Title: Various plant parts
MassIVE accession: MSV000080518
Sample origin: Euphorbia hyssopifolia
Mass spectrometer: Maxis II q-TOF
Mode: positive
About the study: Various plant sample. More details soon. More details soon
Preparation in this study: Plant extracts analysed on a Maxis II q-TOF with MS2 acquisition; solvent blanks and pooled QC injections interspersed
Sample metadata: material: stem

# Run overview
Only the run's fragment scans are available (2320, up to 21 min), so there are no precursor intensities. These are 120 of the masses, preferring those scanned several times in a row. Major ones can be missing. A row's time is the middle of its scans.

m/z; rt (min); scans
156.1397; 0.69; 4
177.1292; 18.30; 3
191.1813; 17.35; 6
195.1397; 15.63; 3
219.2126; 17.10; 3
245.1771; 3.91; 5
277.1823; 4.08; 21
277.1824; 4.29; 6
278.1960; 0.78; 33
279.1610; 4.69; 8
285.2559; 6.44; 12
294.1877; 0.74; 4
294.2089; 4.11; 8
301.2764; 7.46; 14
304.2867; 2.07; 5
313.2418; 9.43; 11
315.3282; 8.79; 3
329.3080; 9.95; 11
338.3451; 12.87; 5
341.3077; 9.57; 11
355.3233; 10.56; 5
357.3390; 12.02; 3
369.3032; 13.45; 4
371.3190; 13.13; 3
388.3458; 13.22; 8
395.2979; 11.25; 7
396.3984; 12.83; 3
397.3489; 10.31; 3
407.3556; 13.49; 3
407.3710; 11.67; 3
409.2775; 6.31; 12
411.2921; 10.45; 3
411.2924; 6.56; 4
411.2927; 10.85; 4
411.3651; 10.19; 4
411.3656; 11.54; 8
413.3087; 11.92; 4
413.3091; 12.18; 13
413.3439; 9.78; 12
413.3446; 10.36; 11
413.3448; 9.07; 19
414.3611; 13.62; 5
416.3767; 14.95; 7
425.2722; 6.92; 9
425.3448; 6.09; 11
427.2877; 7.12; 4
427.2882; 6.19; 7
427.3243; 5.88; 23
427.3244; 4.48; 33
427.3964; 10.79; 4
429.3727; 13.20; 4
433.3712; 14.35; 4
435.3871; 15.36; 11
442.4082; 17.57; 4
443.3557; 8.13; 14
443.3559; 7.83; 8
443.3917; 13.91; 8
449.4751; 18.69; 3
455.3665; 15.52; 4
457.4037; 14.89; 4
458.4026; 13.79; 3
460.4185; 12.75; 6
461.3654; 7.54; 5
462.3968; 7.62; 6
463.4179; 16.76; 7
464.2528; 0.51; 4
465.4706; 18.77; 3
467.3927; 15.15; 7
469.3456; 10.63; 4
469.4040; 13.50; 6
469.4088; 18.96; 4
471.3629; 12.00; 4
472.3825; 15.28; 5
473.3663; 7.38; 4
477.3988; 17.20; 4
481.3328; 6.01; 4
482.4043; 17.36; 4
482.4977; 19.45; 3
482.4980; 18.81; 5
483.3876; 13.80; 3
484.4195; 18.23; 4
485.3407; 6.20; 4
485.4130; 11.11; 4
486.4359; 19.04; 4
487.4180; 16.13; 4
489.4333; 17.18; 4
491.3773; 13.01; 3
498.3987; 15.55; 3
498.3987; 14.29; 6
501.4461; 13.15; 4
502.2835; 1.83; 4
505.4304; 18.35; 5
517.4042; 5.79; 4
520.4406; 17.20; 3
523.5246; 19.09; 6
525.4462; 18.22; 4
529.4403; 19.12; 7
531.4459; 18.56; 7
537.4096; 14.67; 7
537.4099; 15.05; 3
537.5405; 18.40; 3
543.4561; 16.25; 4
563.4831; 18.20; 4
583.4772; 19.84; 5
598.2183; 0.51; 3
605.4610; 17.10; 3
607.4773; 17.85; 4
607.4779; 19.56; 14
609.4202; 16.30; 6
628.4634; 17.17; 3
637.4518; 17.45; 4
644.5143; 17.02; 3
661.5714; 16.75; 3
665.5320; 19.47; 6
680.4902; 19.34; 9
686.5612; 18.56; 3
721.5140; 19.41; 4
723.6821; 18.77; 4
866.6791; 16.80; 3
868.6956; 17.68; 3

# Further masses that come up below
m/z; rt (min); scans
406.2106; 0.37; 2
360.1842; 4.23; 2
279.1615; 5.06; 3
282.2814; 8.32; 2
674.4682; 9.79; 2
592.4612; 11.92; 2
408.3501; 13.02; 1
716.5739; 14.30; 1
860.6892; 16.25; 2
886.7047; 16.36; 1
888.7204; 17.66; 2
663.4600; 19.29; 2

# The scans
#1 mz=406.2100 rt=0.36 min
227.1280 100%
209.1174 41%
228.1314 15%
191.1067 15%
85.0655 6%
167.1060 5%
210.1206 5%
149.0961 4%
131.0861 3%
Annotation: Neutral formula C18H28O9 ([M+NH4]+); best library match 12:4+3O fatty acyl hexoside, SMILES O=C(O)CC1CCC(=O)C1CC=CCCOC1OC(CO)C(O)C(O)C1O. Regioisomers cannot be ruled out by MS2.
Annotated peaks: 85.0655: C5H9O+ | 131.0861: C10H11+ | 149.0961: C10H13O+ | 167.1060: C10H15O2+ | 191.1067: C12H15O2+ | 209.1174: C12H17O3+ | 227.1280: C12H19O4+

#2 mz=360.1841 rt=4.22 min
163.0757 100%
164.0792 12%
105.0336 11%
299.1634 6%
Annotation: [M+NH4]+ of C20H22O5; best candidate, uncertain: Di(propylene glycol) dibenzoate, CC(COCC(C)OC(=O)c1ccccc1)OC(=O)c1ccccc1. Confidence 0.62.
Structure candidates for C20H22O5 [M+NH4]+, most likely first: Di(propylene glycol) dibenzoate, CC(COCC(C)OC(=O)c1ccccc1)OC(=O)c1ccccc1 (0.62) | 2-(2-benzoyloxypropoxy)propyl benzoate, CC(COC(=O)c1ccccc1)OCC(C)OC(=O)c1ccccc1 (0.14) | 2-(1-benzoyloxypropan-2-yloxy)propyl benzoate, CC(COC(=O)c1ccccc1)OC(C)COC(=O)c1ccccc1 (0.06) | 3-(3-benzoyloxypropoxy)propyl benzoate, O=C(OCCCOCCCOC(=O)c1ccccc1)c1ccccc1 (0.04) | none of these (0.14)
Annotated peaks: 105.0336: C7H5O+ | 163.0757: C10H11O2+ | 299.1634: C19H23O3+ (CH3NO2 lost)

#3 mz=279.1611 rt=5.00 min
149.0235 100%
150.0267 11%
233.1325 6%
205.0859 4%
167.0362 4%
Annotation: Tentatively Dibutyl phthalate, CCCCOC(=O)c1ccccc1C(=O)OCCCC or a related isomer (C16H22O4, [M+H]+). Confidence 0.54.
Annotated peaks: 149.0235: C8H5O3+

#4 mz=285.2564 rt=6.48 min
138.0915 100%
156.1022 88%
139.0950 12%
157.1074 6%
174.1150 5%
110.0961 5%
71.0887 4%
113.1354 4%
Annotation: C16H33N2O2+; most likely C16H29NO2 as [M+NH4]+. No structure assigned. Confidence 0.94.
Structure candidates for C16H29NO2 [M+NH4]+, most likely first: CCCCCCCCOC(=O)CCCCCCC#N (in silico) (0.14) | CCCCC(CC)COC(=O)CCCCCCC#N (in silico) (0.05) | none of these (0.81)
Annotated peaks: 110.0961: C7H12N+ | 138.0915: C8H12NO+ | 156.1022: C8H14NO2+

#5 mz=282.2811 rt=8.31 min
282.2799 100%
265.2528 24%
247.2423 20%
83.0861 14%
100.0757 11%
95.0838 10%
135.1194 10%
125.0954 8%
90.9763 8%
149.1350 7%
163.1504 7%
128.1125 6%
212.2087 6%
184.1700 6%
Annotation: Probably FA 18:1 amide, C18H35NO, as [M+H]+.

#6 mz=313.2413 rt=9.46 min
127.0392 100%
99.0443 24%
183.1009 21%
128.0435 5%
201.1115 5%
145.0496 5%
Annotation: C18H33O4+; most likely C18H32O4 as [M+H]+. No structure assigned. Confidence 0.96.
Annotated peaks: 99.0443: C5H7O2+ | 127.0392: C6H7O3+ | 145.0496: C6H9O4+ | 183.1009: C10H15O3+ | 201.1115: C10H17O4+

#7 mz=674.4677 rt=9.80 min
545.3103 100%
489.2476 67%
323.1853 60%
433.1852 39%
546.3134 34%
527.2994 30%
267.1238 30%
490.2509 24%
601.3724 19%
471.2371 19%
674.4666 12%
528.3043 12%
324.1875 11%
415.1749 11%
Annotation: Tentatively CC(C)(C)c1cc(CCC(=O)OCC(CO)(CO)COC(=O)CCc2cc(C(C)(C)C)c(O)c(C(C)(C)C)c2)cc(C(C)(C)C)c1O or a related isomer (C39H60O8, [M+NH4]+). Confidence 0.52.
Structure candidates for C39H60O8 [M+NH4]+, most likely first: CC(C)(C)c1cc(CCC(=O)OCC(CO)(CO)COC(=O)CCc2cc(C(C)(C)C)c(O)c(C(C)(C)C)c2)cc(C(C)(C)C)c1O (0.43) | none of these (0.57)
Annotated peaks: 267.1238: C14H19O5+ | 323.1853: C18H27O5+ | 433.1852: C23H29O8+ | 489.2476: C27H37O8+ | 545.3103: C31H45O8+ | 601.3724: C35H53O8+ (C4H11N lost) | 674.4666: C39H64NO8+ (precursor)

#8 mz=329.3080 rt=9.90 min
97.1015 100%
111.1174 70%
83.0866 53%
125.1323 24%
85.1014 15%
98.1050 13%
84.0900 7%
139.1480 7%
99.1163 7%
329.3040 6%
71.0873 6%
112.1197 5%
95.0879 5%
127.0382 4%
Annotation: C20H41O3+; most likely C20H40O3 as [M+H]+. No structure assigned. Confidence 0.99.
Annotated peaks: 85.1014: C6H13+ | 97.1015: C7H13+ | 99.1163: C7H15+ | 111.1174: C8H15+ | 125.1323: C9H17+ | 139.1480: C10H19+ | 329.3040: C20H41O3+ (precursor)

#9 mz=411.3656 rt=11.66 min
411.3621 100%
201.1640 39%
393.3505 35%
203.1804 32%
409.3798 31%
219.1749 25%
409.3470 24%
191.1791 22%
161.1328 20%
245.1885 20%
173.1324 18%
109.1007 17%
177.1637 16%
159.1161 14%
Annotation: C29H47O+; most likely C29H46O as [M+H]+. No structure assigned. Confidence 0.71.
Annotated peaks: 109.1007: C8H13+ | 159.1161: C12H15+ | 161.1328: C12H17+ | 173.1324: C13H17+ | 177.1637: C13H21+ | 191.1791: C14H23+ | 201.1640: C15H21+ | 219.1749: C15H23O+ | 393.3505: C29H45+ (H2O lost) | 411.3621: C29H47O+ (precursor)

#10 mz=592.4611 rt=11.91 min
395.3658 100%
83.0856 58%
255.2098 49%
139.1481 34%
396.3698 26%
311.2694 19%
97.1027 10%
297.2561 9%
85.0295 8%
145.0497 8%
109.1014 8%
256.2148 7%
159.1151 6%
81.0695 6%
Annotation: [M+NH4]+ of C35H58O6; probably Stigmasterol glucoside, CCC(C=CC(C)C1CCC2C3CC=C4CC(OC5OC(CO)C(O)C(O)C5O)CCC4(C)C3CCC12C)C(C)C or a near isomer. Confidence 0.74.
Annotated peaks: 81.0695: C6H9+ | 83.0856: C6H11+ | 109.1014: C8H13+ | 139.1481: C10H19+ | 145.0497: C6H9O4+ | 255.2098: C19H27+ | 297.2561: C22H33+ | 395.3658: C29H47+

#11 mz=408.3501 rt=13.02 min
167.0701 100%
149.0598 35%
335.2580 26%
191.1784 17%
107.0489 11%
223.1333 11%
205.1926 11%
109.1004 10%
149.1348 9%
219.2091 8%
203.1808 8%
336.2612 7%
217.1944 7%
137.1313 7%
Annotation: [M+NH4]+ of C25H42O3; probably Octyl-3,5-di-tert-butyl-4-hydroxyhydrocinnamate, CCCCCCCCOC(=O)CCc1cc(C(C)(C)C)c(O)c(C(C)(C)C)c1 or a near isomer. Confidence 0.83.
Structure candidates for C25H42O3 [M+NH4]+, most likely first: Octyl-3,5-di-tert-butyl-4-hydroxyhydrocinnamate, CCCCCCCCOC(=O)CCc1cc(C(C)(C)C)c(O)c(C(C)(C)C)c1 (0.13) | none of these (0.87)
Annotated peaks: 107.0489: C7H7O+ | 109.1004: C8H13+ | 149.0598: C9H9O2+ | 167.0701: C9H11O3+ | 217.1944: C16H25+ | 223.1333: C13H19O3+ | 335.2580: C21H35O3+ (C4H11N lost)

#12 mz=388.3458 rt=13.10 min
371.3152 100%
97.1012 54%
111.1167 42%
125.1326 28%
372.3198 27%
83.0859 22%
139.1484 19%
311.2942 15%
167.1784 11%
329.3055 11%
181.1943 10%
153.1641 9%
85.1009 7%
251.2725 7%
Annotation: C22H46NO4+; most likely C22H42O4 as [M+NH4]+. No structure assigned. Confidence 0.99.
Annotated peaks: 83.0859: C6H11+ | 85.1009: C6H13+ | 97.1012: C7H13+ | 111.1167: C8H15+ | 125.1326: C9H17+ | 139.1484: C10H19+ | 153.1641: C11H21+ | 167.1784: C12H23+ | 181.1943: C13H25+ | 251.2725: C18H35+ | 311.2942: C20H39O2+ (C2H7NO2 lost) | 329.3055: C20H41O3+ (C2H5NO lost) | 371.3152: C22H43O4+ (NH3 lost)

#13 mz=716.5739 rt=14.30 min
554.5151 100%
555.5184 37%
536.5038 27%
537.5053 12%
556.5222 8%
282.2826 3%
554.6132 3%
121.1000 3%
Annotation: Lipid HexCer 34:0;O4 (C40H79NO10, [M+H-H2O]+); chains and positions are not fixed. Confidence 0.97.
Annotated peaks: 536.5038: C34H66NO3+ | 554.5151: C34H68NO4+

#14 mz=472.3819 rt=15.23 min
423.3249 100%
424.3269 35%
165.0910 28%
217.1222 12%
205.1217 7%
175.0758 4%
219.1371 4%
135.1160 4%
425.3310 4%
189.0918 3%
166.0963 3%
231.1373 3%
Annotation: Tentatively COCc1c(O)c(C)c(C)c2c1CCC(C)(CCC=C(C)CCC=C(C)CCC=C(C)C)O2 or a related isomer (C30H46O3, [M+NH4]+). Confidence 0.51.
Structure candidates for C30H46O3 [M+NH4]+, most likely first: COCc1c(O)c(C)c(C)c2c1CCC(C)(CCC=C(C)CCC=C(C)CCC=C(C)C)O2 (0.15) | none of these (0.85)
Annotated peaks: 165.0910: C10H13O2+ | 175.0758: C11H11O2+ | 205.1217: C13H17O2+ | 217.1222: C14H17O2+ | 219.1371: C14H19O2+ | 423.3249: C29H43O2+

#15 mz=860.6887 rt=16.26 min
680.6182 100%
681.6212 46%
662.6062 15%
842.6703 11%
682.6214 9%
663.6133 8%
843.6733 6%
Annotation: Tentatively the lipid HexCer 42:1;O5 (C48H93NO11, [M+H]+). Confidence 0.65.
Annotated peaks: 662.6062: C42H80NO4+ | 680.6182: C42H82NO5+ | 842.6703: C48H92NO10+ (H2O lost)

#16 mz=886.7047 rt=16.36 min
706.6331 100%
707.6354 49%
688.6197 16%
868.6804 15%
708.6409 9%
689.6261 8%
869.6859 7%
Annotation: Probably HexCer 44:2;O5, C50H95NO11, as [M+H]+. Confidence 0.80.
Annotated peaks: 706.6331: C44H84NO5+

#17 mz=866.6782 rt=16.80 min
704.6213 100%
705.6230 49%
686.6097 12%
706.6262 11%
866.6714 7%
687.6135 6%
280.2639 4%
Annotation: Tentatively the lipid HexCer 44:3;O5 (C50H93NO11, [M+H-H2O]+). Confidence 0.50.
Annotated peaks: 280.2639: C18H34NO+ | 686.6097: C44H80NO4+ | 704.6213: C44H82NO5+ | 866.6714: C50H92NO10+ (precursor)

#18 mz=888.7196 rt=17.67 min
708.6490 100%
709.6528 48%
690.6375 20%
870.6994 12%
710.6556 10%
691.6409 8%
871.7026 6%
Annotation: Probably HexCer 44:1;O5, C50H97NO11, as [M+H]+. Confidence 0.81.
Annotated peaks: 690.6375: C44H84NO4+ | 708.6490: C44H86NO5+ | 870.6994: C50H96NO10+ (H2O lost)

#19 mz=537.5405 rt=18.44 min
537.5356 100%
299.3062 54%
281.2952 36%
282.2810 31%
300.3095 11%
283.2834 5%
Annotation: Tentatively N-[2-(hexadecanoylamino)ethyl]hexadecanamide, CCCCCCCCCCCCCCCC(=O)NCCNC(=O)CCCCCCCCCCCCCCC or a related isomer (C34H68N2O2, [M+H]+). Confidence 0.66.
Annotated peaks: 281.2952: C18H37N2+ | 299.3062: C18H39N2O+ | 537.5356: C34H69N2O2+ (precursor)

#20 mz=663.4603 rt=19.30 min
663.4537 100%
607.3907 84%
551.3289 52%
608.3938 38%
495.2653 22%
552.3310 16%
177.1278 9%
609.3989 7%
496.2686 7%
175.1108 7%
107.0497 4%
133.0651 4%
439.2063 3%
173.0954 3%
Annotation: [M+H]+ of C42H63O4P, probably Tris(2,4-di-tert-butylphenyl)phosphate, CC(C)(C)c1ccc(OP(=O)(Oc2ccc(C(C)(C)C)cc2C(C)(C)C)Oc2ccc(C(C)(C)C)cc2C(C)(C)C)c(C(C)(C)C)c1. Confidence 0.87. Class: Organic phosphoric acids and derivatives.
Structure candidates for C42H63O4P [M+H]+, most likely first: Tris(2,4-di-tert-butylphenyl)phosphate, CC(C)(C)c1ccc(OP(=O)(Oc2ccc(C(C)(C)C)cc2C(C)(C)C)Oc2ccc(C(C)(C)C)cc2C(C)(C)C)c(C(C)(C)C)c1 (0.87) | none of these (0.13)
Annotated peaks: 107.0497: C7H7O+ | 133.0651: C9H9O+ | 175.1108: C12H15O+ | 177.1278: C12H17O+ | 495.2653: C30H40O4P+ | 551.3289: C34H48O4P+ | 607.3907: C38H56O4P+ (C4H8 lost) | 663.4537: C42H64O4P+ (precursor)

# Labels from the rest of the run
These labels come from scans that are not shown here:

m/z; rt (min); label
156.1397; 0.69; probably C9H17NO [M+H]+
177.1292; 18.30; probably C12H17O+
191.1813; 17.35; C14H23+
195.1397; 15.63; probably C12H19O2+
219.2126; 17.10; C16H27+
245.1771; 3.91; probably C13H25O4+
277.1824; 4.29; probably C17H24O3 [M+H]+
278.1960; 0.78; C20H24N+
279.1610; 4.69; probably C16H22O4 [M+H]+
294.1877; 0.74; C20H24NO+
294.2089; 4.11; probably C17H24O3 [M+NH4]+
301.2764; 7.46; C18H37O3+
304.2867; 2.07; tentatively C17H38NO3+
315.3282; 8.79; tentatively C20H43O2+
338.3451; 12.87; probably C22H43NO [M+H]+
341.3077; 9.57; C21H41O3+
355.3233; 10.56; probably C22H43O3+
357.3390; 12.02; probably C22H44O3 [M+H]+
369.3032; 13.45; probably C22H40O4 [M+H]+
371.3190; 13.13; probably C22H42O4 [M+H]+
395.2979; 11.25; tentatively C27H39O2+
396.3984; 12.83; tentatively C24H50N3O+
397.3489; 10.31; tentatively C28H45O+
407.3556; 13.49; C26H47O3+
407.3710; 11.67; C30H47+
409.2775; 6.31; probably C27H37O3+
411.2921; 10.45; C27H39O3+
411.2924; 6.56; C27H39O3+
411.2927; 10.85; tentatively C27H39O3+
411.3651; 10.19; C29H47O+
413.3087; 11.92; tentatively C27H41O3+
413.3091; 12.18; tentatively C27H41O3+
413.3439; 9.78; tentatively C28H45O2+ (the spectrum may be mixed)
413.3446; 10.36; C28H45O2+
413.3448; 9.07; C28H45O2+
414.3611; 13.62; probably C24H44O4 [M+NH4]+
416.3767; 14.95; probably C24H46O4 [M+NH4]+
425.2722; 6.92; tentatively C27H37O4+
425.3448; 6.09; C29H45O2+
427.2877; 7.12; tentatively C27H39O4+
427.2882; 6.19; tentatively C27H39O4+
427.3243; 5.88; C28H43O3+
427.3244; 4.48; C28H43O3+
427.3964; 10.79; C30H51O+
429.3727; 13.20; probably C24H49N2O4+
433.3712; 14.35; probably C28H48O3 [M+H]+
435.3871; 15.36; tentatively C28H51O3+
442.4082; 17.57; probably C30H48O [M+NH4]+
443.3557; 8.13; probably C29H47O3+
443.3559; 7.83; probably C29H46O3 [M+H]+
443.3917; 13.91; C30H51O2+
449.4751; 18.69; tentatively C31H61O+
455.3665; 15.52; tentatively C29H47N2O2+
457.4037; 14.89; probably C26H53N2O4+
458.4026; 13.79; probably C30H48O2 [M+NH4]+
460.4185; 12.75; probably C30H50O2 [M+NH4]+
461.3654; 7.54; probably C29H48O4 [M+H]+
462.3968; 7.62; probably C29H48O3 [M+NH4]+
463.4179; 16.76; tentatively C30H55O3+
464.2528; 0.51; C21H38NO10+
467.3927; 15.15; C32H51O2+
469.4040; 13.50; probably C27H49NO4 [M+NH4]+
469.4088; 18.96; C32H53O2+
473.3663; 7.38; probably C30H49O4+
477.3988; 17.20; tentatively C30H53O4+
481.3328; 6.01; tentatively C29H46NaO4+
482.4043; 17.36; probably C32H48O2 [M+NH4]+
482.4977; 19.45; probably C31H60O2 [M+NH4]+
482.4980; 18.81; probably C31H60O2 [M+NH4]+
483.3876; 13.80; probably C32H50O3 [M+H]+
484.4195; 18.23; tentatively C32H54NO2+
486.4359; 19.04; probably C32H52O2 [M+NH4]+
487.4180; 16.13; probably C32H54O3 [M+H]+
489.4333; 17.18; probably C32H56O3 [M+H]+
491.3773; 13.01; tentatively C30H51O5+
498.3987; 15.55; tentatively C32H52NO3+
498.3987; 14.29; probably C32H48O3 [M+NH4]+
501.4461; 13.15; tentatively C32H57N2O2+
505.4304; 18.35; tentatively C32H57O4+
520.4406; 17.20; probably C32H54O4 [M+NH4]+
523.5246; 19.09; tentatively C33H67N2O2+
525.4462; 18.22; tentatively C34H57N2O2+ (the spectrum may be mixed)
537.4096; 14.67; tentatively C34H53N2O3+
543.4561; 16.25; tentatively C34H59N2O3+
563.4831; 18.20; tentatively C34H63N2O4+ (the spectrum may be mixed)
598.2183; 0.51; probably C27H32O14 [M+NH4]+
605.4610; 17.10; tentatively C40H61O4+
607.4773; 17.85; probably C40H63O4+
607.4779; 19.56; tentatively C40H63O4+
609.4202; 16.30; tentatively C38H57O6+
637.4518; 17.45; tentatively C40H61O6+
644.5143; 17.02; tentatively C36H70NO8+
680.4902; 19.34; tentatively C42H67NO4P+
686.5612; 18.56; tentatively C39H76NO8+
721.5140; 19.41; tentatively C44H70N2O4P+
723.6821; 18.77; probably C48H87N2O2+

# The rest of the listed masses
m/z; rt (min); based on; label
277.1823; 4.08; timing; probably [M+H]+ of the molecule that gives 294.2089 (C17H24O3)
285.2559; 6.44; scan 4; probably C16H29NO2 [M+NH4]+
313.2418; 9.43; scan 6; probably C18H32O4 [M+H]+
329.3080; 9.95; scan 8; probably C20H40O3 [M+H]+
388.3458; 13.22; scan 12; probably C22H42O4 [M+NH4]+
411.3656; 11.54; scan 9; probably C29H46O [M+H]+
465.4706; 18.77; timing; probably [M+H]+ of the molecule that gives 482.4980 (C31H60O2)
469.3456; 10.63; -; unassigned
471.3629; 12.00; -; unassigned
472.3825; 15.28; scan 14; tentatively COCc1c(O)c(C)c(C)c2c1CCC(C)(CCC=C(C)CCC=C(C)CCC=C(C)C)O2 or an isomer, C30H46O3 [M+NH4]+
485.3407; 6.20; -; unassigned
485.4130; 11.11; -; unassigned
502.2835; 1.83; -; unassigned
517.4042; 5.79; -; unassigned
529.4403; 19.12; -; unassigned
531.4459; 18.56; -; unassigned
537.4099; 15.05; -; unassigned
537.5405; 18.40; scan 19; tentatively N-[2-(hexadecanoylamino)ethyl]hexadecanamide or an isomer, C34H68N2O2 [M+H]+, usually a lab contaminant
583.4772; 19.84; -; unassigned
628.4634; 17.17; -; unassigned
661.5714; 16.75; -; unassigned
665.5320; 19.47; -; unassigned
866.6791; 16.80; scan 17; tentatively HexCer 44:3;O5, C50H93NO11 [M+H-H2O]+
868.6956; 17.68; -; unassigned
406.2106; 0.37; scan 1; putatively 12:4+3O fatty acyl hexoside or an isomer, C18H28O9 [M+NH4]+
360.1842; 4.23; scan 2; tentatively Di(propylene glycol) dibenzoate, C20H22O5 [M+NH4]+, usually a lab contaminant
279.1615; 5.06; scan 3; tentatively Dibutyl phthalate or an isomer, C16H22O4 [M+H]+, usually a lab contaminant
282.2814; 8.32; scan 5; likely FA 18:1 amide, C18H35NO [M+H]+, usually a lab contaminant
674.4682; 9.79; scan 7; tentatively CC(C)(C)c1cc(CCC(=O)OCC(CO)(CO)COC(=O)CCc2cc(C(C)(C)C)c(O)c(C(C)(C)C)c2)cc(C(C)(C)C)c1O or an isomer, C39H60O8 [M+NH4]+, usually a lab contaminant
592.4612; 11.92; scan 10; likely Stigmasterol glucoside or an isomer, C35H58O6 [M+NH4]+
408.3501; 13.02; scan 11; likely Octyl-3,5-di-tert-butyl-4-hydroxyhydrocinnamate or an isomer, C25H42O3 [M+NH4]+, usually a lab contaminant
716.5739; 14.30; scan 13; HexCer 34:0;O4, C40H79NO10 [M+H-H2O]+
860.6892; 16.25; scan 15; tentatively HexCer 42:1;O5, C48H93NO11 [M+H]+
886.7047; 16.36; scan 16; likely HexCer 44:2;O5, C50H95NO11 [M+H]+
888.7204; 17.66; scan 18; likely HexCer 44:1;O5, C50H97NO11 [M+H]+
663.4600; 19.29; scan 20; likely Tris(2,4-di-tert-butylphenyl)phosphate, C42H63O4P [M+H]+, usually a lab contaminant

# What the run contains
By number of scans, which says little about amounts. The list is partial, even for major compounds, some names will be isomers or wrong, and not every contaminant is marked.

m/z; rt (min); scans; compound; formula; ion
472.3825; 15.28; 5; tentatively COCc1c(O)c(C)c(C)c2c1CCC(C)(CCC=C(C)CCC=C(C)CCC=C(C)C)O2 or an isomer; C30H46O3; [M+NH4]+
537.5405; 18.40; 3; tentatively N-[2-(hexadecanoylamino)ethyl]hexadecanamide or an isomer, usually a lab contaminant; C34H68N2O2; [M+H]+
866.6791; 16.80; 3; tentatively HexCer 44:3;O5; C50H93NO11; [M+H-H2O]+
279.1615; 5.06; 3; tentatively Dibutyl phthalate or an isomer, usually a lab contaminant; C16H22O4; [M+H]+
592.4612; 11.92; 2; likely Stigmasterol glucoside or an isomer; C35H58O6; [M+NH4]+
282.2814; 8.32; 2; likely FA 18:1 amide, usually a lab contaminant; C18H35NO; [M+H]+
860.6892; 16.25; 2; tentatively HexCer 42:1;O5; C48H93NO11; [M+H]+
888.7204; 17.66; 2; likely HexCer 44:1;O5; C50H97NO11; [M+H]+
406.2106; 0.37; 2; putatively 12:4+3O fatty acyl hexoside or an isomer; C18H28O9; [M+NH4]+
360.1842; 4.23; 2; tentatively Di(propylene glycol) dibenzoate, usually a lab contaminant; C20H22O5; [M+NH4]+
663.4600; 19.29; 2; likely Tris(2,4-di-tert-butylphenyl)phosphate, usually a lab contaminant; C42H63O4P; [M+H]+
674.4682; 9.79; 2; tentatively CC(C)(C)c1cc(CCC(=O)OCC(CO)(CO)COC(=O)CCc2cc(C(C)(C)C)c(O)c(C(C)(C)C)c2)cc(C(C)(C)C)c1O or an isomer, usually a lab contaminant; C39H60O8; [M+NH4]+
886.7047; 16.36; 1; likely HexCer 44:2;O5; C50H95NO11; [M+H]+
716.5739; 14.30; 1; HexCer 34:0;O4; C40H79NO10; [M+H-H2O]+
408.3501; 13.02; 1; likely Octyl-3,5-di-tert-butyl-4-hydroxyhydrocinnamate or an isomer, usually a lab contaminant; C25H42O3; [M+NH4]+